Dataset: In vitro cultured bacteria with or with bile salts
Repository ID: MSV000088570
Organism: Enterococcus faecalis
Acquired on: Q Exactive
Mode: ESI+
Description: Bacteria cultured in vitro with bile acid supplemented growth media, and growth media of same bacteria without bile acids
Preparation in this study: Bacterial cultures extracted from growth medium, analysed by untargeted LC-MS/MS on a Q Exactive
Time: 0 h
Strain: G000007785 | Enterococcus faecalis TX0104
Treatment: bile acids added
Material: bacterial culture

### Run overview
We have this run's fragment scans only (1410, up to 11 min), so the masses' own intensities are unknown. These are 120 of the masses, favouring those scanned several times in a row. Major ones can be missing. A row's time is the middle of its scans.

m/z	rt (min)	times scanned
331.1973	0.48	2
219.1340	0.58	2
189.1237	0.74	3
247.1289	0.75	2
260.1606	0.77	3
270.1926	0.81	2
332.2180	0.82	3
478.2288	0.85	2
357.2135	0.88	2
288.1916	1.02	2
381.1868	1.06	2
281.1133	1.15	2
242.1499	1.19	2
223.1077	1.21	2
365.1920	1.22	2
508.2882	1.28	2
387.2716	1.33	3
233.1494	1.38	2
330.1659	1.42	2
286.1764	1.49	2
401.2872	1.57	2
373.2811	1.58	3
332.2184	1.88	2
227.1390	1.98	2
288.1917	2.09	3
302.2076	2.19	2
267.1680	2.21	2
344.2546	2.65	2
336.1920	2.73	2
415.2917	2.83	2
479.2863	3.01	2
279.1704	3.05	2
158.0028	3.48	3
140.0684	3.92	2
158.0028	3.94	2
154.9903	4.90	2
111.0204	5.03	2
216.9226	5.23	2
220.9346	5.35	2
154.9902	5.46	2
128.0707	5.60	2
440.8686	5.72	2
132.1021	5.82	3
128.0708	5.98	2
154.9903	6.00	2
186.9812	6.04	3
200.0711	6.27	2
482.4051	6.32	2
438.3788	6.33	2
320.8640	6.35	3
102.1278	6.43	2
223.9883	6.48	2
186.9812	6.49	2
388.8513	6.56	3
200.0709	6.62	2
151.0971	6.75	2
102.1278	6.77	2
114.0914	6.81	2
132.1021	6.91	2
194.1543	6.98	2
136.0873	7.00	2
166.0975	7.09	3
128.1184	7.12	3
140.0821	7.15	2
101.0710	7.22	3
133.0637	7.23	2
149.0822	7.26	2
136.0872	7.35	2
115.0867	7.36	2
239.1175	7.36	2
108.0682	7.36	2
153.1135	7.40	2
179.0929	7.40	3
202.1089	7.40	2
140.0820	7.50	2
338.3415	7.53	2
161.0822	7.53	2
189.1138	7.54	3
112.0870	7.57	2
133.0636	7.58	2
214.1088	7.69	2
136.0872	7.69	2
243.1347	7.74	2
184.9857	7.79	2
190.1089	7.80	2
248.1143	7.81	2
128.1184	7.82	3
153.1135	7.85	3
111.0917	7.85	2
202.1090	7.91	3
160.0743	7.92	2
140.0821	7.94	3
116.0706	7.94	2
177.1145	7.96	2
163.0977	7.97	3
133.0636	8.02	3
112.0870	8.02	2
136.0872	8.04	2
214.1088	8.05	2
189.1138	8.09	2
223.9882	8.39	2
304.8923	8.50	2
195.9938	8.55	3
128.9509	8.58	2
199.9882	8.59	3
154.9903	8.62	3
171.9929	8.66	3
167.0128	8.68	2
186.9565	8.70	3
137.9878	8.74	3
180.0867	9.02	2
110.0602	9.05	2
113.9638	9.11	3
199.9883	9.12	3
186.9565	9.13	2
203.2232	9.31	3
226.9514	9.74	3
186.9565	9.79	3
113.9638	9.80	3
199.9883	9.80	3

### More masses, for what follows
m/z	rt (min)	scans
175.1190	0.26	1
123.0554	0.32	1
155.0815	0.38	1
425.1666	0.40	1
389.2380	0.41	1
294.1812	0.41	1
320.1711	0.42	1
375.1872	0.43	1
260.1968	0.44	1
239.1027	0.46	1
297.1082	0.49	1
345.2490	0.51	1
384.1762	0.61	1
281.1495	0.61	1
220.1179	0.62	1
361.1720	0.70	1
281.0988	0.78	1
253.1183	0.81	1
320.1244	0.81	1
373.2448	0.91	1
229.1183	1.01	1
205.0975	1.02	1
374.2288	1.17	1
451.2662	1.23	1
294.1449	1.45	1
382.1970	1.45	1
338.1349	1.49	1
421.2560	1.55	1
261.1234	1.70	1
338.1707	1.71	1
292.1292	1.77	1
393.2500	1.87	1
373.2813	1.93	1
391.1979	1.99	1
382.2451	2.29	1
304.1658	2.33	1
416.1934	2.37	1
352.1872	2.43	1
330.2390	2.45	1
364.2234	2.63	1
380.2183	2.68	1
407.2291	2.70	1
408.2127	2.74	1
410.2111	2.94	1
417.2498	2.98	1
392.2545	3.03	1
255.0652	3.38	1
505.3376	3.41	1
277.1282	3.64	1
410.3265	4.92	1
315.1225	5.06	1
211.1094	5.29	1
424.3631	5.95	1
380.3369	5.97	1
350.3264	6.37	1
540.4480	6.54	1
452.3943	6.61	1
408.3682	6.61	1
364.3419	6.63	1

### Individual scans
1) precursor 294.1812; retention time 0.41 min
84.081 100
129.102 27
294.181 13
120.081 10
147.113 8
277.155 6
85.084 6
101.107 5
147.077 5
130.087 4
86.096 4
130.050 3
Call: [M+H]+ of C15H23N3O3; a weak lead is Lysylphenylalanine, NCCCCC(N)C(=O)NC(Cc1ccccc1)C(=O)O or something close to it. (p = 0.58). Class: Carboxylic acids and derivatives.
Fragment ions:
294.181: C15H24N3O3+ (precursor)
277.155: C15H21N2O3+
147.113: C6H15N2O2+
147.077: C5H11N2O3+
129.102: C6H13N2O+
120.081: C8H10N+
101.107: C5H13N2+
84.081: C5H10N+

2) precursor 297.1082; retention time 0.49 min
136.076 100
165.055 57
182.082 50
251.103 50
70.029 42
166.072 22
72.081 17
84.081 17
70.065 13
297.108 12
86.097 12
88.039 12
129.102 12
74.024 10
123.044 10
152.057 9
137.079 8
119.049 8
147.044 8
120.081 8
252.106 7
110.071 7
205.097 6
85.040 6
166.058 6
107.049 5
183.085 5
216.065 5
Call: [M+H]+ of C13H16N2O6; best candidate, uncertain: NC(CC(=O)NC(Cc1ccc(O)cc1)C(=O)O)C(=O)O. (p = 0.61).
Fragment ions:
297.108: C13H17N2O6+ (precursor)
251.103: C12H15N2O4+
216.065: C12H10NO3+
205.097: C11H13N2O2+
182.082: C9H12NO3+
165.055: C9H9O3+
147.044: C9H7O2+
136.076: C8H10NO+
129.102: C6H13N2O+
123.044: C7H7O2+
120.081: C8H10N+
119.049: C8H7O+
107.049: C7H7O+
88.039: C3H6NO2+
86.097: C5H12N+
85.040: C3H5N2O+
84.081: C5H10N+
74.024: C2H4NO2+
72.081: C4H10N+
70.065: C4H8N+
70.029: C3H4NO+
Ranked candidates for C13H16N2O6 [M+H]+:
NC(CC(=O)NC(Cc1ccc(O)cc1)C(=O)O)C(=O)O (61%)
Aspartyltyrosine, NC(CC(=O)O)C(=O)NC(Cc1ccc(O)cc1)C(=O)O (9%)
not listed (30%)

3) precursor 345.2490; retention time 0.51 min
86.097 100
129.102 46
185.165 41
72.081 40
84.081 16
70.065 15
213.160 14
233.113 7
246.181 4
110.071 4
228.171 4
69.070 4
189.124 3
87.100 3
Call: [M+H]+ of C16H32N4O4; a weak lead is Lys-Val-Val, CC(C)C(NC(=O)C(NC(=O)C(N)CCCCN)C(C)C)C(=O)O or something close to it. (p = 0.52). Class: Polypeptides.
Fragment ions:
246.181: C11H24N3O3+
213.160: C11H21N2O2+
185.165: C10H21N2O+
129.102: C6H13N2O+
86.097: C5H12N+
84.081: C5H10N+
72.081: C4H10N+
70.065: C4H8N+
Ranked candidates for C16H32N4O4 [M+H]+:
Lys-Val-Val, CC(C)C(NC(=O)C(NC(=O)C(N)CCCCN)C(C)C)C(=O)O (44%)
not listed (56%)

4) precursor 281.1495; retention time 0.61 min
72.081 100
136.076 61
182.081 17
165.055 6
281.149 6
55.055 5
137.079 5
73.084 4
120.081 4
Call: Val-Tyr, C14H20N2O4, [M+H]+, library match (level 2). SMILES CC(C)C(N)C(=O)NC(Cc1ccc(O)cc1)C(=O)O. Class: Organic acids and derivatives / Carboxylic acids and derivatives.
Fragment ions:
281.149: C14H21N2O4+ (precursor)
182.081: C9H12NO3+ (*NC(Cc1ccc(O)cc1)C(=O)O)
165.055: C9H9O3+ (*C(Cc1ccc(O)cc1)C(=O)O)
136.076: C8H10NO+ tyrosine immonium
72.081: C4H10N+ valine immonium
55.055: C4H7+

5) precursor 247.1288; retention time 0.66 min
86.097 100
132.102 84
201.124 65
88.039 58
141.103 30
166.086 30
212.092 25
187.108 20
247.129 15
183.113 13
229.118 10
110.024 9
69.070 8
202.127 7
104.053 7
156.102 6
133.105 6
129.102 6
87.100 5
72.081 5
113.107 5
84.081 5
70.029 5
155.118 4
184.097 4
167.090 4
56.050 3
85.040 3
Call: aspartylleucine, C10H18N2O5, [M+H]+, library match (level 2). SMILES CC(C)CC(NC(=O)C(N)CC(=O)O)C(=O)O Regioisomers cannot be ruled out by MS2. Class: Carboxylic acids and derivatives.
Fragment ions:
247.129: C10H19N2O5+ (precursor)
229.118: C10H17N2O4+
212.092: C10H14NO4+
201.124: C9H17N2O3+
187.108: C8H15N2O3+
184.097: C9H14NO3+
183.113: C9H15N2O2+
166.086: C9H12NO2+
156.102: C8H14NO2+
155.118: C8H15N2O+
141.103: C7H13N2O+
132.102: C6H14NO2+
129.102: C6H13N2O+
113.107: C6H13N2+
110.024: C5H4NO2+
88.039: C3H6NO2+
86.097: C5H12N+
85.040: C3H5N2O+
84.081: C5H10N+
72.081: C4H10N+
70.029: C3H4NO+
69.070: C5H9+
56.050: C3H6N+

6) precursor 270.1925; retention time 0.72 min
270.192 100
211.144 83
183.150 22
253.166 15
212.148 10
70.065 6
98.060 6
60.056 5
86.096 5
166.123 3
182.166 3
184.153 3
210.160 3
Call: [M+H]+ of C12H23N5O2; a weak lead is cyclo(L-Leu-Arg), CC(C)CC1NC(=O)C(CCCNC(=N)N)NC1=O or something close to it. (p = 0.51). Class: Carboxylic acids and derivatives.
Fragment ions:
270.192: C12H24N5O2+ (precursor)
253.166: C12H21N4O2+
211.144: C11H19N2O2+
183.150: C10H19N2O+
98.060: C5H8NO+
86.096: C5H12N+
70.065: C4H8N+
Ranked candidates for C12H23N5O2 [M+H]+:
cyclo(L-Leu-Arg), CC(C)CC1NC(=O)C(CCCNC(=N)N)NC1=O (36%)
CCC(C)C1NC(=O)C(CCCNC(=N)N)NC1=O (in silico) (8%)
not listed (56%)

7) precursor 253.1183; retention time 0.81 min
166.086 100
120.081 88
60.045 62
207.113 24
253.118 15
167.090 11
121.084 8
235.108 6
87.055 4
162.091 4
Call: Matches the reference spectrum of Ser-phe. Formula C12H16N2O4, ion [M+H]+, structure NC(CO)C(=O)NC(Cc1ccccc1)C(=O)O. (Organic acids and derivatives > Carboxylic acids and derivatives).
Fragment ions:
253.118: C12H17N2O4+ (precursor)
235.108: C12H15N2O3+
207.113: C11H15N2O2+
166.086: C9H12NO2+ (*NC(Cc1ccccc1)C(=O)O)
162.091: C10H12NO+
120.081: C8H10N+ phenylalanine immonium
87.055: C3H7N2O+
60.045: C2H6NO+

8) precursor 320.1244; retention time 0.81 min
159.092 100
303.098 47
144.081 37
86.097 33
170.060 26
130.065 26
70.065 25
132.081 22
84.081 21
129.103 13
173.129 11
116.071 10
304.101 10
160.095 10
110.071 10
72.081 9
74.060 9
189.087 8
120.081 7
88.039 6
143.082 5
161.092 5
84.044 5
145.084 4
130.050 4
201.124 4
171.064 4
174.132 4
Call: [M+H]+ of C15H17N3O5; probably Tryptophyl-Aspartate, NC(Cc1c[nH]c2ccccc12)C(=O)NC(CC(=O)O)C(=O)O or a near isomer. (p = 0.72). Class: Carboxylic acids and derivatives.
Fragment ions:
303.098: C15H15N2O5+
189.087: C7H13N2O4+
170.060: C11H8NO+
161.092: C6H13N2O3+
159.092: C10H11N2+
144.081: C10H10N+
143.082: C6H11N2O2+
132.081: C9H10N+
130.065: C9H8N+
130.050: C5H8NO3+
129.103: C6H13N2O+
120.081: C8H10N+
116.071: C5H10NO2+
110.071: C5H8N3+
88.039: C3H6NO2+
86.097: C5H12N+
84.081: C5H10N+
84.044: C4H6NO+
74.060: C3H8NO+
72.081: C4H10N+
70.065: C4H8N+

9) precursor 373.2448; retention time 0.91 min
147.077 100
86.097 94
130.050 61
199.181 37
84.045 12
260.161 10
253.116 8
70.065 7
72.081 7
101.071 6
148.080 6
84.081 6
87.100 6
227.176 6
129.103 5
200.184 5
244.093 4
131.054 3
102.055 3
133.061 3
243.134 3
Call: [M+H]+ of C17H32N4O5; a weak lead is Ile-Ile-Gln, CCC(C)C(N)C(=O)NC(C(=O)NC(CCC(N)=O)C(=O)O)C(C)CC or something close to it. (p = 0.52).
Fragment ions:
260.161: C11H22N3O4+
227.176: C12H23N2O2+
199.181: C11H23N2O+
147.077: C5H11N2O3+
130.050: C5H8NO3+
129.103: C6H13N2O+
101.071: C4H9N2O+
86.097: C5H12N+
84.081: C5H10N+
84.045: C4H6NO+
72.081: C4H10N+
70.065: C4H8N+
Ranked candidates for C17H32N4O5 [M+H]+:
Ile-Ile-Gln, CCC(C)C(N)C(=O)NC(C(=O)NC(CCC(N)=O)C(=O)O)C(C)CC (12%)
Ile-Leu-Gln, CCC(C)C(N)C(=O)NC(CC(C)C)C(=O)NC(CCC(N)=O)C(=O)O (4%)
Leu-Leu-Gln, CC(C)CC(N)C(=O)NC(CC(C)C)C(=O)NC(CCC(N)=O)C(=O)O (3%)
not listed (81%)

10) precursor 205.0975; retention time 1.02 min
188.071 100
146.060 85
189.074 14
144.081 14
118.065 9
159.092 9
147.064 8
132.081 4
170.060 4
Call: [M+H]+ of Tryptophan (C11H12N2O2); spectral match. C(c1c[nH]c2ccccc12)C(N)C(=O)O The isomer O=C(O)CNCc1c[nH]c2ccccc12 fits about as well. Belongs to Indoles and derivatives.
Fragment ions:
188.071: C11H10NO2+
170.060: C11H8NO+
159.092: C10H11N2+
146.060: C9H8NO+
144.081: C10H10N+
132.081: C9H10N+
118.065: C8H8N+

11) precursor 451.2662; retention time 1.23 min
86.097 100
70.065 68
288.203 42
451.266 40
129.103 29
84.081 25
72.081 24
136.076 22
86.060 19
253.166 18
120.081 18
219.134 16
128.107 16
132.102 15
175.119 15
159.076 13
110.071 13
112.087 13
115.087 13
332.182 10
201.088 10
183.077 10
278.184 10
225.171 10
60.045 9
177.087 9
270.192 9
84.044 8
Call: [M+H]+ of C21H34N6O5; a weak lead is Ile-Arg-Tyr, CCC(C)C(N)C(=O)NC(CCCN=C(N)N)C(=O)NC(Cc1ccc(O)cc1)C(=O)O or something close to it. (p = 0.52). Class: Polypeptides.
Fragment ions:
451.266: C21H35N6O5+ (precursor)
332.182: C12H24N6O5+•
288.203: C12H26N5O3+
270.192: C12H24N5O2+
253.166: C12H21N4O2+
225.171: C11H21N4O+
219.134: C9H19N2O4+
201.088: C8H13N2O4+
183.077: C8H11N2O3+
177.087: C6H13N2O4+
175.119: C6H15N4O2+
159.076: C6H11N2O3+
136.076: C8H10NO+
132.102: C6H14NO2+
129.103: C6H13N2O+
128.107: C7H14NO+
120.081: C8H10N+
115.087: C5H11N2O+
112.087: C5H10N3+
110.071: C5H8N3+
86.097: C5H12N+
86.060: C4H8NO+
84.081: C5H10N+
84.044: C4H6NO+
72.081: C4H10N+
70.065: C4H8N+
60.045: C2H6NO+

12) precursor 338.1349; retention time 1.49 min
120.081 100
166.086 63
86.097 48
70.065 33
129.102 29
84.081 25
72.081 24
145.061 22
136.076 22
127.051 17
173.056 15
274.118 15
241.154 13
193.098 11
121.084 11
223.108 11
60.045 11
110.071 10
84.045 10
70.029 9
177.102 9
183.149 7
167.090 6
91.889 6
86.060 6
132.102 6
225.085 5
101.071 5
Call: [M+H]+ of C15H19N3O6; probably Gly-Asp-Phe, NCC(=O)NC(CC(=O)O)C(=O)NC(Cc1ccccc1)C(=O)O or a near isomer. (p = 0.70). Class: Carboxylic acids and derivatives.
Fragment ions:
274.118: C14H16N3O3+
223.108: C11H15N2O3+
193.098: C10H13N2O2+
177.102: C10H13N2O+
173.056: C6H9N2O4+
166.086: C9H12NO2+
145.061: C5H9N2O3+
136.076: C8H10NO+
132.102: C6H14NO2+
129.102: C6H13N2O+
127.051: C5H7N2O2+
120.081: C8H10N+
110.071: C5H8N3+
101.071: C4H9N2O+
86.097: C5H12N+
86.060: C4H8NO+
84.081: C5H10N+
84.045: C4H6NO+
72.081: C4H10N+
70.065: C4H8N+
70.029: C3H4NO+
60.045: C2H6NO+

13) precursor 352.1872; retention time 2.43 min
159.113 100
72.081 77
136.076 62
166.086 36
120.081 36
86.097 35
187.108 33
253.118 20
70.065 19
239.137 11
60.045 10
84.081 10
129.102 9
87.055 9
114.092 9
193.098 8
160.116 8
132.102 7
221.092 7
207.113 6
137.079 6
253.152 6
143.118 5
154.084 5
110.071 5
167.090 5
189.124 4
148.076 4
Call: [M+H]+ of C17H25N3O5; a weak lead is Val-Ser-Phe, CC(C)C(N)C(=O)NC(CO)C(=O)NC(Cc1ccccc1)C(=O)O or something close to it. (p = 0.70). Class: Polypeptides.
Fragment ions:
253.118: C12H17N2O4+
221.092: C11H13N2O3+
207.113: C11H15N2O2+
193.098: C10H13N2O2+
189.124: C8H17N2O3+
187.108: C8H15N2O3+
166.086: C9H12NO2+
159.113: C7H15N2O2+
148.076: C9H10NO+
143.118: C7H15N2O+
136.076: C8H10NO+
132.102: C6H14NO2+
129.102: C6H13N2O+
120.081: C8H10N+
114.092: C6H12NO+
110.071: C5H8N3+
87.055: C3H7N2O+
86.097: C5H12N+
84.081: C5H10N+
72.081: C4H10N+
70.065: C4H8N+
60.045: C2H6NO+

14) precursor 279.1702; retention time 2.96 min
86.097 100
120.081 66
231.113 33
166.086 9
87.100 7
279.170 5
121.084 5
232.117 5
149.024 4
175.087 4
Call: Tentative: H-Leu-Phe-OH (C15H22N2O3, [M+H]+), CC(C)CC(N)C(=O)NC(Cc1ccccc1)C(=O)O, or a close isomer. (Carboxylic acids and derivatives).
Fragment ions:
279.170: C15H23N2O3+ (precursor)
166.086: C9H12NO2+
149.024: C8H5O3+
120.081: C8H10N+
86.097: C5H12N+

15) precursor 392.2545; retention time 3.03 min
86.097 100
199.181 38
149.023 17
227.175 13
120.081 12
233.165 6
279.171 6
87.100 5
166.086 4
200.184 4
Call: [M+H]+ of C21H33N3O4; a weak lead is Leu-Leu-Phe, CC(C)CC(N)C(=O)NC(CC(C)C)C(=O)NC(Cc1ccccc1)C(=O)O or something close to it. (p = 0.52). Class: Polypeptides.
Fragment ions:
279.171: C15H23N2O3+
233.165: C14H21N2O+
227.175: C12H23N2O2+
199.181: C11H23N2O+
166.086: C9H12NO2+
149.023: C8H5O3+
120.081: C8H10N+
86.097: C5H12N+
Ranked candidates for C21H33N3O4 [M+H]+:
Leu-Leu-Phe, CC(C)CC(N)C(=O)NC(CC(C)C)C(=O)NC(Cc1ccccc1)C(=O)O (23%)
Leu-Ile-Phe, CCC(C)C(NC(=O)C(N)CC(C)C)C(=O)NC(Cc1ccccc1)C(=O)O (10%)
Ile-Leu-Phe, CCC(C)C(N)C(=O)NC(CC(C)C)C(=O)NC(Cc1ccccc1)C(=O)O (6%)
Ile-Ile-Phe, CCC(C)C(N)C(=O)NC(C(=O)NC(Cc1ccccc1)C(=O)O)C(C)CC (6%)
not listed (55%)

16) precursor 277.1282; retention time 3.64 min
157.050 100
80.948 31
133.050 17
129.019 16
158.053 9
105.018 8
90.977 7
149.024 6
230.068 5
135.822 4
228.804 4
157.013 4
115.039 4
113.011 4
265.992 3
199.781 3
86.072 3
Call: Likely Triethyl citrate, CCOC(=O)CC(O)(CC(=O)OCC)C(=O)OCC (C12H20O7, [M+H]+). (p = 0.84). Class: Carboxylic acids and derivatives.
Fragment ions:
157.050: C7H9O4+
149.024: C8H5O3+
133.050: C5H9O4+
129.019: C5H5O4+
115.039: C5H7O3+
105.018: C3H5O4+
Ranked candidates for C12H20O7 [M+H]+:
Triethyl citrate, CCOC(=O)CC(O)(CC(=O)OCC)C(=O)OCC (84%)
not listed (16%)

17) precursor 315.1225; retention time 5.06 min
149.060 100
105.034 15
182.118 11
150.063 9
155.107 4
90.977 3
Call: Likely Diethylene glycol dibenzoate, O=C(OCCOCCOC(=O)c1ccccc1)c1ccccc1 (C18H18O5, [M+H]+). This scan alone may not settle the call. (p = 0.78).
Fragment ions:
149.060: C9H9O2+ (*CCOC(=O)c1ccccc1)
105.034: C7H5O+ benzoyl
Ranked candidates for C18H18O5 [M+H]+:
Diethylene glycol dibenzoate, O=C(OCCOCCOC(=O)c1ccccc1)c1ccccc1 (78%)
not listed (22%)

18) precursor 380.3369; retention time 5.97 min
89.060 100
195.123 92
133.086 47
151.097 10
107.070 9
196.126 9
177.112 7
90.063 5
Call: [M+NH4]+ of C20H42O5; a weak lead is 3,6,9,12-Tetraoxatetracosan-1-ol, CCCCCCCCCCCCOCCOCCOCCOCCO or something close to it. (p = 0.69). Class: Organooxygen compounds.
Fragment ions:
195.123: C8H19O5+
151.097: C6H15O4+
107.070: C4H11O3+

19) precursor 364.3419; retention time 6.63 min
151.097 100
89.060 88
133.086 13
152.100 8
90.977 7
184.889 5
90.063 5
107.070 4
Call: [M+NH4]+ of C20H42O4; a weak lead is 2-[2-(2-tetradecoxyethoxy)ethoxy]ethanol, CCCCCCCCCCCCCCOCCOCCOCCO or something close to it. (p = 0.52). Class: Organooxygen compounds.
Fragment ions:
151.097: C6H15O4+

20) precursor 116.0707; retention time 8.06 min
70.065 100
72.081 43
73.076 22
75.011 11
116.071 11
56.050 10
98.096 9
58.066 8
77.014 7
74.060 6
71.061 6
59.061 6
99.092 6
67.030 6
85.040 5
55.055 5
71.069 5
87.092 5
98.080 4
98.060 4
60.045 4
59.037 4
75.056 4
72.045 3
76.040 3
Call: Likely Proline, O=C(O)C1CCCN1 (C5H9NO2, [M+H]+). (p = 0.71).
Fragment ions:
116.071: C5H10NO2+ (precursor)
98.060: C5H8NO+
74.060: C3H8NO+
72.081: C4H10N+
70.065: C4H8N+ pyrrolinium (proline/pyrrolidine immonium)
58.066: C3H8N+
56.050: C3H6N+
55.055: C4H7+
Ranked candidates for C5H9NO2 [M+H]+:
Proline, O=C(O)C1CCCN1 (71%)
2-(prop-1-enylamino)acetic acid, CC=CNCC(=O)O (5%)
not listed (24%)

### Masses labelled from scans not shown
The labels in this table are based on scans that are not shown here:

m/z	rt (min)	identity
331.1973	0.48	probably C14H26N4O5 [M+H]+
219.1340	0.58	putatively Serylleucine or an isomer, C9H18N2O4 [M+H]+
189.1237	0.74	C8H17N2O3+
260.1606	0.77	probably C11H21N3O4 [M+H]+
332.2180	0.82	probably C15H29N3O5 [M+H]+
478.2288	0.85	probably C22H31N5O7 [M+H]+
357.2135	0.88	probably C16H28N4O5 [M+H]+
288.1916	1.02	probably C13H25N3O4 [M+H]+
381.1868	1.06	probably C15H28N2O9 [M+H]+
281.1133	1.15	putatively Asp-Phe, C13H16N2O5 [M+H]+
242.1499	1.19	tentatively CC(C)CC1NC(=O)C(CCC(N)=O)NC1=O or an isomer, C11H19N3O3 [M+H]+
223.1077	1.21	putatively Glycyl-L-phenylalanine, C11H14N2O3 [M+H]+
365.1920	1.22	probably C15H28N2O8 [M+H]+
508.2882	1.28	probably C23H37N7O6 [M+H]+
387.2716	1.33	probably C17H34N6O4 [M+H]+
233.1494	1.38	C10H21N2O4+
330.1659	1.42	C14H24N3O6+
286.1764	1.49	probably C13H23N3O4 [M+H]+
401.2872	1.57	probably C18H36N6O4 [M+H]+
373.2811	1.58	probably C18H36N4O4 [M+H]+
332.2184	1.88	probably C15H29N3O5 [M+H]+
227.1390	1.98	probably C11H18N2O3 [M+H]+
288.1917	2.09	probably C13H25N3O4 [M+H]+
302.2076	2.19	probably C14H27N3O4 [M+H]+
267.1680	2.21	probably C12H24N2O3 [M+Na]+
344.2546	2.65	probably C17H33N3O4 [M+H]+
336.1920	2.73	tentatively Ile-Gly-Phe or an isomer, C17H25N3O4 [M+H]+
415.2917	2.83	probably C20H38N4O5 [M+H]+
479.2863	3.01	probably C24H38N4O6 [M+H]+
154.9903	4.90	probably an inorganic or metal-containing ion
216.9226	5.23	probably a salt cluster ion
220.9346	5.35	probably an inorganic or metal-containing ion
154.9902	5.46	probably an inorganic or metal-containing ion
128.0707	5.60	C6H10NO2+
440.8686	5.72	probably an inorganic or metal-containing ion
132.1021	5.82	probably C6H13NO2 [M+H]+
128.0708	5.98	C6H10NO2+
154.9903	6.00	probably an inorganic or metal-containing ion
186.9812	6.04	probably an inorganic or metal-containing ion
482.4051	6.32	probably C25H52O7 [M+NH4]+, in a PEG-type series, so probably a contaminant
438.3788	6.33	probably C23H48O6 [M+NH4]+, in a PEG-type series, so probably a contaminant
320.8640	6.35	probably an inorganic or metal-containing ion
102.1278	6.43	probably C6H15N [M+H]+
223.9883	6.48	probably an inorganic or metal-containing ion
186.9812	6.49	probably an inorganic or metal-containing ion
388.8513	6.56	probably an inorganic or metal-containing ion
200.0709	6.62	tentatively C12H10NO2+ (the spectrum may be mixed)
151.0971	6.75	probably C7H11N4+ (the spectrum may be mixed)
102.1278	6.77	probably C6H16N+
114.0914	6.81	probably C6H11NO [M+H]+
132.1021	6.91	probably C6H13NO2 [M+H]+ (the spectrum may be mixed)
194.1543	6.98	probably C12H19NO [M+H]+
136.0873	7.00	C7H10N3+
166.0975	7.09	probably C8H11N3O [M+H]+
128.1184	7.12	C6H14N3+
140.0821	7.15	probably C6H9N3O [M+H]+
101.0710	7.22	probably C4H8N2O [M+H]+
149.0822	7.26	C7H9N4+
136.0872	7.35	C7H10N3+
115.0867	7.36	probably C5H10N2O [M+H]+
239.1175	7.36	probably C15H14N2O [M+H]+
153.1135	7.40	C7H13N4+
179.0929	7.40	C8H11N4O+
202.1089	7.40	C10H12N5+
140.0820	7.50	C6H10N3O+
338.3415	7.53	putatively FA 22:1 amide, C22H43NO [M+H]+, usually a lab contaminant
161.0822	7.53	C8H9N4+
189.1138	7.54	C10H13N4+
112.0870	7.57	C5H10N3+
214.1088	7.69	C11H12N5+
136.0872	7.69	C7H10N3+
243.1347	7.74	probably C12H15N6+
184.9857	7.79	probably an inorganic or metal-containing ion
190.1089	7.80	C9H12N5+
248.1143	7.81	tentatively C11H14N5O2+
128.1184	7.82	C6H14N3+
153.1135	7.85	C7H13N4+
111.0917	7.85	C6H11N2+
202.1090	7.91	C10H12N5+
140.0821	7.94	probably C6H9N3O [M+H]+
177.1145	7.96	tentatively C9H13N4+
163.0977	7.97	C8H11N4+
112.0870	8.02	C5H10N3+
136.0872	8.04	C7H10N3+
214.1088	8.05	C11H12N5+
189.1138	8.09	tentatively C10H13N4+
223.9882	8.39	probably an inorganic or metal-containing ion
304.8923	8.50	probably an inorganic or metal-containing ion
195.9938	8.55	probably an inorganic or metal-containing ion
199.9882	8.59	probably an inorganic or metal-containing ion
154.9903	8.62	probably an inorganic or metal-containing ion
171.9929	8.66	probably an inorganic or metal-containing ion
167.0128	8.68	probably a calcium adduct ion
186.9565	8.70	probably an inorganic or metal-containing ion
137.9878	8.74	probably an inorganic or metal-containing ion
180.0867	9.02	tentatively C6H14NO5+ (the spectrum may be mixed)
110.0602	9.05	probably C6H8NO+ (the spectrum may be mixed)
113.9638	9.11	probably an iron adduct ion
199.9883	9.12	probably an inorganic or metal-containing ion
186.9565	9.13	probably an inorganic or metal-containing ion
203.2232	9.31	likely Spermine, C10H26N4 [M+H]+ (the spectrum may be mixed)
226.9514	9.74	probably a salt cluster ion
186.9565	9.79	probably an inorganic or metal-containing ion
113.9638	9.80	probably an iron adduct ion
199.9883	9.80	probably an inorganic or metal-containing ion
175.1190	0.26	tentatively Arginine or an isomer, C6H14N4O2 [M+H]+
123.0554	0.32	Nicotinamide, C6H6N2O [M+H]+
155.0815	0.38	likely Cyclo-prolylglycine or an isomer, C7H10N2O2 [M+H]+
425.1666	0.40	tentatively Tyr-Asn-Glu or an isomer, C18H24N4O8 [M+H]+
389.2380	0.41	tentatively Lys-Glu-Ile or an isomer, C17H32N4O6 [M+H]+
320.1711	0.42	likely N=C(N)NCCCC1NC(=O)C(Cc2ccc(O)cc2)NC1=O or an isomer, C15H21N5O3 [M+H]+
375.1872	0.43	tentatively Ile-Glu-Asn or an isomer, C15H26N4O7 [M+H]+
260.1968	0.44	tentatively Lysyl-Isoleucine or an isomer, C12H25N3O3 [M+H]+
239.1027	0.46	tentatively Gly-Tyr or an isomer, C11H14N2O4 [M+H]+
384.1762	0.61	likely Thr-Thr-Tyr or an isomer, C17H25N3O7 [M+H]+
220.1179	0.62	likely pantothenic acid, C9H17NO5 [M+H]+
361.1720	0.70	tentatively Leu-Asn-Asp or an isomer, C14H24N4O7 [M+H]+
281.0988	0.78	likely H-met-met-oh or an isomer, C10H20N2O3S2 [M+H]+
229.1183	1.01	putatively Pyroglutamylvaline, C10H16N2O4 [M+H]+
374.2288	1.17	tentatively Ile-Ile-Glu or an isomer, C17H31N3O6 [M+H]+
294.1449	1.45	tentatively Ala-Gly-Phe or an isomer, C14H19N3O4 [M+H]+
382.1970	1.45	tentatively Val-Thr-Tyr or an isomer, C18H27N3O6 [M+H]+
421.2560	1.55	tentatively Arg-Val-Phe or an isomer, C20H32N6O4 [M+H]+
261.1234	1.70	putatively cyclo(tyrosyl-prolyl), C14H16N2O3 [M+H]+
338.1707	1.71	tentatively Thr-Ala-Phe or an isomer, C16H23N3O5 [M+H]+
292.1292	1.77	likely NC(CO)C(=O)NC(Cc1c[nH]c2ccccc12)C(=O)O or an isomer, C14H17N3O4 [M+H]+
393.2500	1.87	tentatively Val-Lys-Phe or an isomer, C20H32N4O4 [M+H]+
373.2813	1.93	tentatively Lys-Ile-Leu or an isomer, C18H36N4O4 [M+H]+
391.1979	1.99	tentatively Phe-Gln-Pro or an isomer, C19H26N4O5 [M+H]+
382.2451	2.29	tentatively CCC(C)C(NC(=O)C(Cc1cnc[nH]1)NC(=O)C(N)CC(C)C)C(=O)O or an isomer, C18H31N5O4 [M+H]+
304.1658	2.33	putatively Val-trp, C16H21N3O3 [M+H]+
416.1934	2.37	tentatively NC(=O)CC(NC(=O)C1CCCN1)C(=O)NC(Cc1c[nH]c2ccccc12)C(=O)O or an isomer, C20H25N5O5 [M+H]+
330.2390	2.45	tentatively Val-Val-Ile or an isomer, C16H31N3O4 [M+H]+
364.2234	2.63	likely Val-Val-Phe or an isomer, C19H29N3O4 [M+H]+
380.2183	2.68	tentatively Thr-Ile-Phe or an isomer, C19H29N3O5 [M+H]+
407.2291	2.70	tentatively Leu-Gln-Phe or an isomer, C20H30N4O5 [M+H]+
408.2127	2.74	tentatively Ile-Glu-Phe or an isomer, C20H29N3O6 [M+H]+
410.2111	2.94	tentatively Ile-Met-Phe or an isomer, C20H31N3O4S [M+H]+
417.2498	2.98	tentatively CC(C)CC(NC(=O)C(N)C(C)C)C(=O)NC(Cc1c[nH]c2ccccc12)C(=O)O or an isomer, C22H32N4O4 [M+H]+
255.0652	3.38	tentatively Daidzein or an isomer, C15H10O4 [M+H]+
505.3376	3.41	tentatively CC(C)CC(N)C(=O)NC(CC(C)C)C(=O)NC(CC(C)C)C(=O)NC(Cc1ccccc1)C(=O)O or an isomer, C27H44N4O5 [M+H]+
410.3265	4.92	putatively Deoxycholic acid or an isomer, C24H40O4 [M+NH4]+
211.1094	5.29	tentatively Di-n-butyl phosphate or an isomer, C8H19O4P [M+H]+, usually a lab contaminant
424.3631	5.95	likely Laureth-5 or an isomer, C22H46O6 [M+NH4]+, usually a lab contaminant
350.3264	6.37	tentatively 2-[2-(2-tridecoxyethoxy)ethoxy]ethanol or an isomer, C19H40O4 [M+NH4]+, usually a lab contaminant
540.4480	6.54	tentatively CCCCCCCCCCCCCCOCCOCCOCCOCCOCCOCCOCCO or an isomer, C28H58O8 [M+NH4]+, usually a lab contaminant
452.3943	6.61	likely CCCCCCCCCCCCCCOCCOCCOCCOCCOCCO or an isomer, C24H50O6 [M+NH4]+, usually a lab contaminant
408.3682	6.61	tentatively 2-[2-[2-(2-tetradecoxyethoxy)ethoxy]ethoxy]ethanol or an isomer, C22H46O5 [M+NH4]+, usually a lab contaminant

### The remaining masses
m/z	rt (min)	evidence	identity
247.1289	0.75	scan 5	putatively aspartylleucine or an isomer, C10H18N2O5 [M+H]+
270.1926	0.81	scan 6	tentatively cyclo(L-Leu-Arg) or an isomer, C12H23N5O2 [M+H]+
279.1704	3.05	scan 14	tentatively H-Leu-Phe-OH or an isomer, C15H22N2O3 [M+H]+
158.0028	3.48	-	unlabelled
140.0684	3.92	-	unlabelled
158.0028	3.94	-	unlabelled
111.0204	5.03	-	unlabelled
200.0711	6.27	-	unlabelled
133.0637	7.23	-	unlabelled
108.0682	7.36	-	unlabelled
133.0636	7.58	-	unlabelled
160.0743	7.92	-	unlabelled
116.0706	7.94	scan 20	likely Proline, C5H9NO2 [M+H]+
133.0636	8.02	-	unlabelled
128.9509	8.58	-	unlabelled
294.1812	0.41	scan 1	tentatively Lysylphenylalanine or an isomer, C15H23N3O3 [M+H]+
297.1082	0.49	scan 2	tentatively NC(CC(=O)NC(Cc1ccc(O)cc1)C(=O)O)C(=O)O, C13H16N2O6 [M+H]+
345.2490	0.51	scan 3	tentatively Lys-Val-Val or an isomer, C16H32N4O4 [M+H]+
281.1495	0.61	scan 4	putatively Val-Tyr, C14H20N2O4 [M+H]+
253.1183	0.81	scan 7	putatively Ser-phe, C12H16N2O4 [M+H]+
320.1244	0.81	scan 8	likely Tryptophyl-Aspartate or an isomer, C15H17N3O5 [M+H]+
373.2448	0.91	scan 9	tentatively Ile-Ile-Gln or an isomer, C17H32N4O5 [M+H]+
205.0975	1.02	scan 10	putatively Tryptophan or an isomer, C11H12N2O2 [M+H]+
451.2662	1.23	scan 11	tentatively Ile-Arg-Tyr or an isomer, C21H34N6O5 [M+H]+
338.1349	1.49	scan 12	likely Gly-Asp-Phe or an isomer, C15H19N3O6 [M+H]+
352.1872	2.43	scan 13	tentatively Val-Ser-Phe or an isomer, C17H25N3O5 [M+H]+
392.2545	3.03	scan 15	tentatively Leu-Leu-Phe or an isomer, C21H33N3O4 [M+H]+
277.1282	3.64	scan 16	likely Triethyl citrate, C12H20O7 [M+H]+, usually a lab contaminant
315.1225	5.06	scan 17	likely Diethylene glycol dibenzoate, C18H18O5 [M+H]+, usually a lab contaminant
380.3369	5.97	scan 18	tentatively 3,6,9,12-Tetraoxatetracosan-1-ol or an isomer, C20H42O5 [M+NH4]+, usually a lab contaminant
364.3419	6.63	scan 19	tentatively 2-[2-(2-tetradecoxyethoxy)ethoxy]ethanol or an isomer, C20H42O4 [M+NH4]+, usually a lab contaminant

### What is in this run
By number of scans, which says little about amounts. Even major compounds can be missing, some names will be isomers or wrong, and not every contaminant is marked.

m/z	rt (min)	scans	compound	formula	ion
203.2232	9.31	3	likely Spermine (the spectrum may be mixed)	C10H26N4	[M+H]+
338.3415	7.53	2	putatively FA 22:1 amide, usually a lab contaminant	C22H43NO	[M+H]+
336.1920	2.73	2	tentatively Ile-Gly-Phe or an isomer	C17H25N3O4	[M+H]+
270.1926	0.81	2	tentatively cyclo(L-Leu-Arg) or an isomer	C12H23N5O2	[M+H]+
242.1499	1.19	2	tentatively CC(C)CC1NC(=O)C(CCC(N)=O)NC1=O or an isomer	C11H19N3O3	[M+H]+
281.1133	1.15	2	putatively Asp-Phe	C13H16N2O5	[M+H]+
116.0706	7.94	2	likely Proline	C5H9NO2	[M+H]+
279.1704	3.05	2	tentatively H-Leu-Phe-OH or an isomer	C15H22N2O3	[M+H]+
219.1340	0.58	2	putatively Serylleucine or an isomer	C9H18N2O4	[M+H]+
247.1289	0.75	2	putatively aspartylleucine or an isomer	C10H18N2O5	[M+H]+
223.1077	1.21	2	putatively Glycyl-L-phenylalanine	C11H14N2O3	[M+H]+
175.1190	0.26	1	tentatively Arginine or an isomer	C6H14N4O2	[M+H]+
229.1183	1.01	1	putatively Pyroglutamylvaline	C10H16N2O4	[M+H]+
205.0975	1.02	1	putatively Tryptophan or an isomer	C11H12N2O2	[M+H]+
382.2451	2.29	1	tentatively CCC(C)C(NC(=O)C(Cc1cnc[nH]1)NC(=O)C(N)CC(C)C)C(=O)O or an isomer	C18H31N5O4	[M+H]+
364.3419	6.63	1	tentatively 2-[2-(2-tetradecoxyethoxy)ethoxy]ethanol or an isomer, usually a lab contaminant	C20H42O4	[M+NH4]+
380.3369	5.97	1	tentatively 3,6,9,12-Tetraoxatetracosan-1-ol or an isomer, usually a lab contaminant	C20H42O5	[M+NH4]+
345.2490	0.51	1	tentatively Lys-Val-Val or an isomer	C16H32N4O4	[M+H]+
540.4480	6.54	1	tentatively CCCCCCCCCCCCCCOCCOCCOCCOCCOCCOCCOCCO or an isomer, usually a lab contaminant	C28H58O8	[M+NH4]+
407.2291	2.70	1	tentatively Leu-Gln-Phe or an isomer	C20H30N4O5	[M+H]+
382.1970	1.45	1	tentatively Val-Thr-Tyr or an isomer	C18H27N3O6	[M+H]+
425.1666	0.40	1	tentatively Tyr-Asn-Glu or an isomer	C18H24N4O8	[M+H]+
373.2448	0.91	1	tentatively Ile-Ile-Gln or an isomer	C17H32N4O5	[M+H]+
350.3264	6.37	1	tentatively 2-[2-(2-tridecoxyethoxy)ethoxy]ethanol or an isomer, usually a lab contaminant	C19H40O4	[M+NH4]+
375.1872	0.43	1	tentatively Ile-Glu-Asn or an isomer	C15H26N4O7	[M+H]+
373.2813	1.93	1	tentatively Lys-Ile-Leu or an isomer	C18H36N4O4	[M+H]+
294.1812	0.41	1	tentatively Lysylphenylalanine or an isomer	C15H23N3O3	[M+H]+
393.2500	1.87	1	tentatively Val-Lys-Phe or an isomer	C20H32N4O4	[M+H]+
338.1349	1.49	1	likely Gly-Asp-Phe or an isomer	C15H19N3O6	[M+H]+
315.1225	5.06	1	likely Diethylene glycol dibenzoate, usually a lab contaminant	C18H18O5	[M+H]+
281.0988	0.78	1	likely H-met-met-oh or an isomer	C10H20N2O3S2	[M+H]+
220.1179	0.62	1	likely pantothenic acid	C9H17NO5	[M+H]+
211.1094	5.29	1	tentatively Di-n-butyl phosphate or an isomer, usually a lab contaminant	C8H19O4P	[M+H]+
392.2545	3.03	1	tentatively Leu-Leu-Phe or an isomer	C21H33N3O4	[M+H]+
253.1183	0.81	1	putatively Ser-phe	C12H16N2O4	[M+H]+
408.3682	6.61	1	tentatively 2-[2-[2-(2-tetradecoxyethoxy)ethoxy]ethoxy]ethanol or an isomer, usually a lab contaminant	C22H46O5	[M+NH4]+
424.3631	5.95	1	likely Laureth-5 or an isomer, usually a lab contaminant	C22H46O6	[M+NH4]+
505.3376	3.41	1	tentatively CC(C)CC(N)C(=O)NC(CC(C)C)C(=O)NC(CC(C)C)C(=O)NC(Cc1ccccc1)C(=O)O or an isomer	C27H44N4O5	[M+H]+
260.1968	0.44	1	tentatively Lysyl-Isoleucine or an isomer	C12H25N3O3	[M+H]+
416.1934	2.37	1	tentatively NC(=O)CC(NC(=O)C1CCCN1)C(=O)NC(Cc1c[nH]c2ccccc12)C(=O)O or an isomer	C20H25N5O5	[M+H]+
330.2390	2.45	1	tentatively Val-Val-Ile or an isomer	C16H31N3O4	[M+H]+
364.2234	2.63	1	likely Val-Val-Phe or an isomer	C19H29N3O4	[M+H]+
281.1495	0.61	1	putatively Val-Tyr	C14H20N2O4	[M+H]+
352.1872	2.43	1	tentatively Val-Ser-Phe or an isomer	C17H25N3O5	[M+H]+
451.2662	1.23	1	tentatively Ile-Arg-Tyr or an isomer	C21H34N6O5	[M+H]+
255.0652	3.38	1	tentatively Daidzein or an isomer	C15H10O4	[M+H]+
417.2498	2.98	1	tentatively CC(C)CC(NC(=O)C(N)C(C)C)C(=O)NC(Cc1c[nH]c2ccccc12)C(=O)O or an isomer	C22H32N4O4	[M+H]+
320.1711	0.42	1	likely N=C(N)NCCCC1NC(=O)C(Cc2ccc(O)cc2)NC1=O or an isomer	C15H21N5O3	[M+H]+
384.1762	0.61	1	likely Thr-Thr-Tyr or an isomer	C17H25N3O7	[M+H]+
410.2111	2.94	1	tentatively Ile-Met-Phe or an isomer	C20H31N3O4S	[M+H]+
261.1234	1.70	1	putatively cyclo(tyrosyl-prolyl)	C14H16N2O3	[M+H]+
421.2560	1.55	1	tentatively Arg-Val-Phe or an isomer	C20H32N6O4	[M+H]+
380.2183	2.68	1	tentatively Thr-Ile-Phe or an isomer	C19H29N3O5	[M+H]+
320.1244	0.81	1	likely Tryptophyl-Aspartate or an isomer	C15H17N3O5	[M+H]+
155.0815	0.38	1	likely Cyclo-prolylglycine or an isomer	C7H10N2O2	[M+H]+
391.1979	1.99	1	tentatively Phe-Gln-Pro or an isomer	C19H26N4O5	[M+H]+
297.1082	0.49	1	tentatively NC(CC(=O)NC(Cc1ccc(O)cc1)C(=O)O)C(=O)O	C13H16N2O6	[M+H]+
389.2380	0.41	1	tentatively Lys-Glu-Ile or an isomer	C17H32N4O6	[M+H]+
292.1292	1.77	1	likely NC(CO)C(=O)NC(Cc1c[nH]c2ccccc12)C(=O)O or an isomer	C14H17N3O4	[M+H]+
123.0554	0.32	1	Nicotinamide	C6H6N2O	[M+H]+
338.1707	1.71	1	tentatively Thr-Ala-Phe or an isomer	C16H23N3O5	[M+H]+
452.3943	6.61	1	likely CCCCCCCCCCCCCCOCCOCCOCCOCCOCCO or an isomer, usually a lab contaminant	C24H50O6	[M+NH4]+
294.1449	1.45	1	tentatively Ala-Gly-Phe or an isomer	C14H19N3O4	[M+H]+
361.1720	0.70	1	tentatively Leu-Asn-Asp or an isomer	C14H24N4O7	[M+H]+
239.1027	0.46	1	tentatively Gly-Tyr or an isomer	C11H14N2O4	[M+H]+
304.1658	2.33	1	putatively Val-trp	C16H21N3O3	[M+H]+
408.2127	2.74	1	tentatively Ile-Glu-Phe or an isomer	C20H29N3O6	[M+H]+
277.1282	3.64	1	likely Triethyl citrate, usually a lab contaminant	C12H20O7	[M+H]+
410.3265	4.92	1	putatively Deoxycholic acid or an isomer	C24H40O4	[M+NH4]+
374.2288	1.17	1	tentatively Ile-Ile-Glu or an isomer	C17H31N3O6	[M+H]+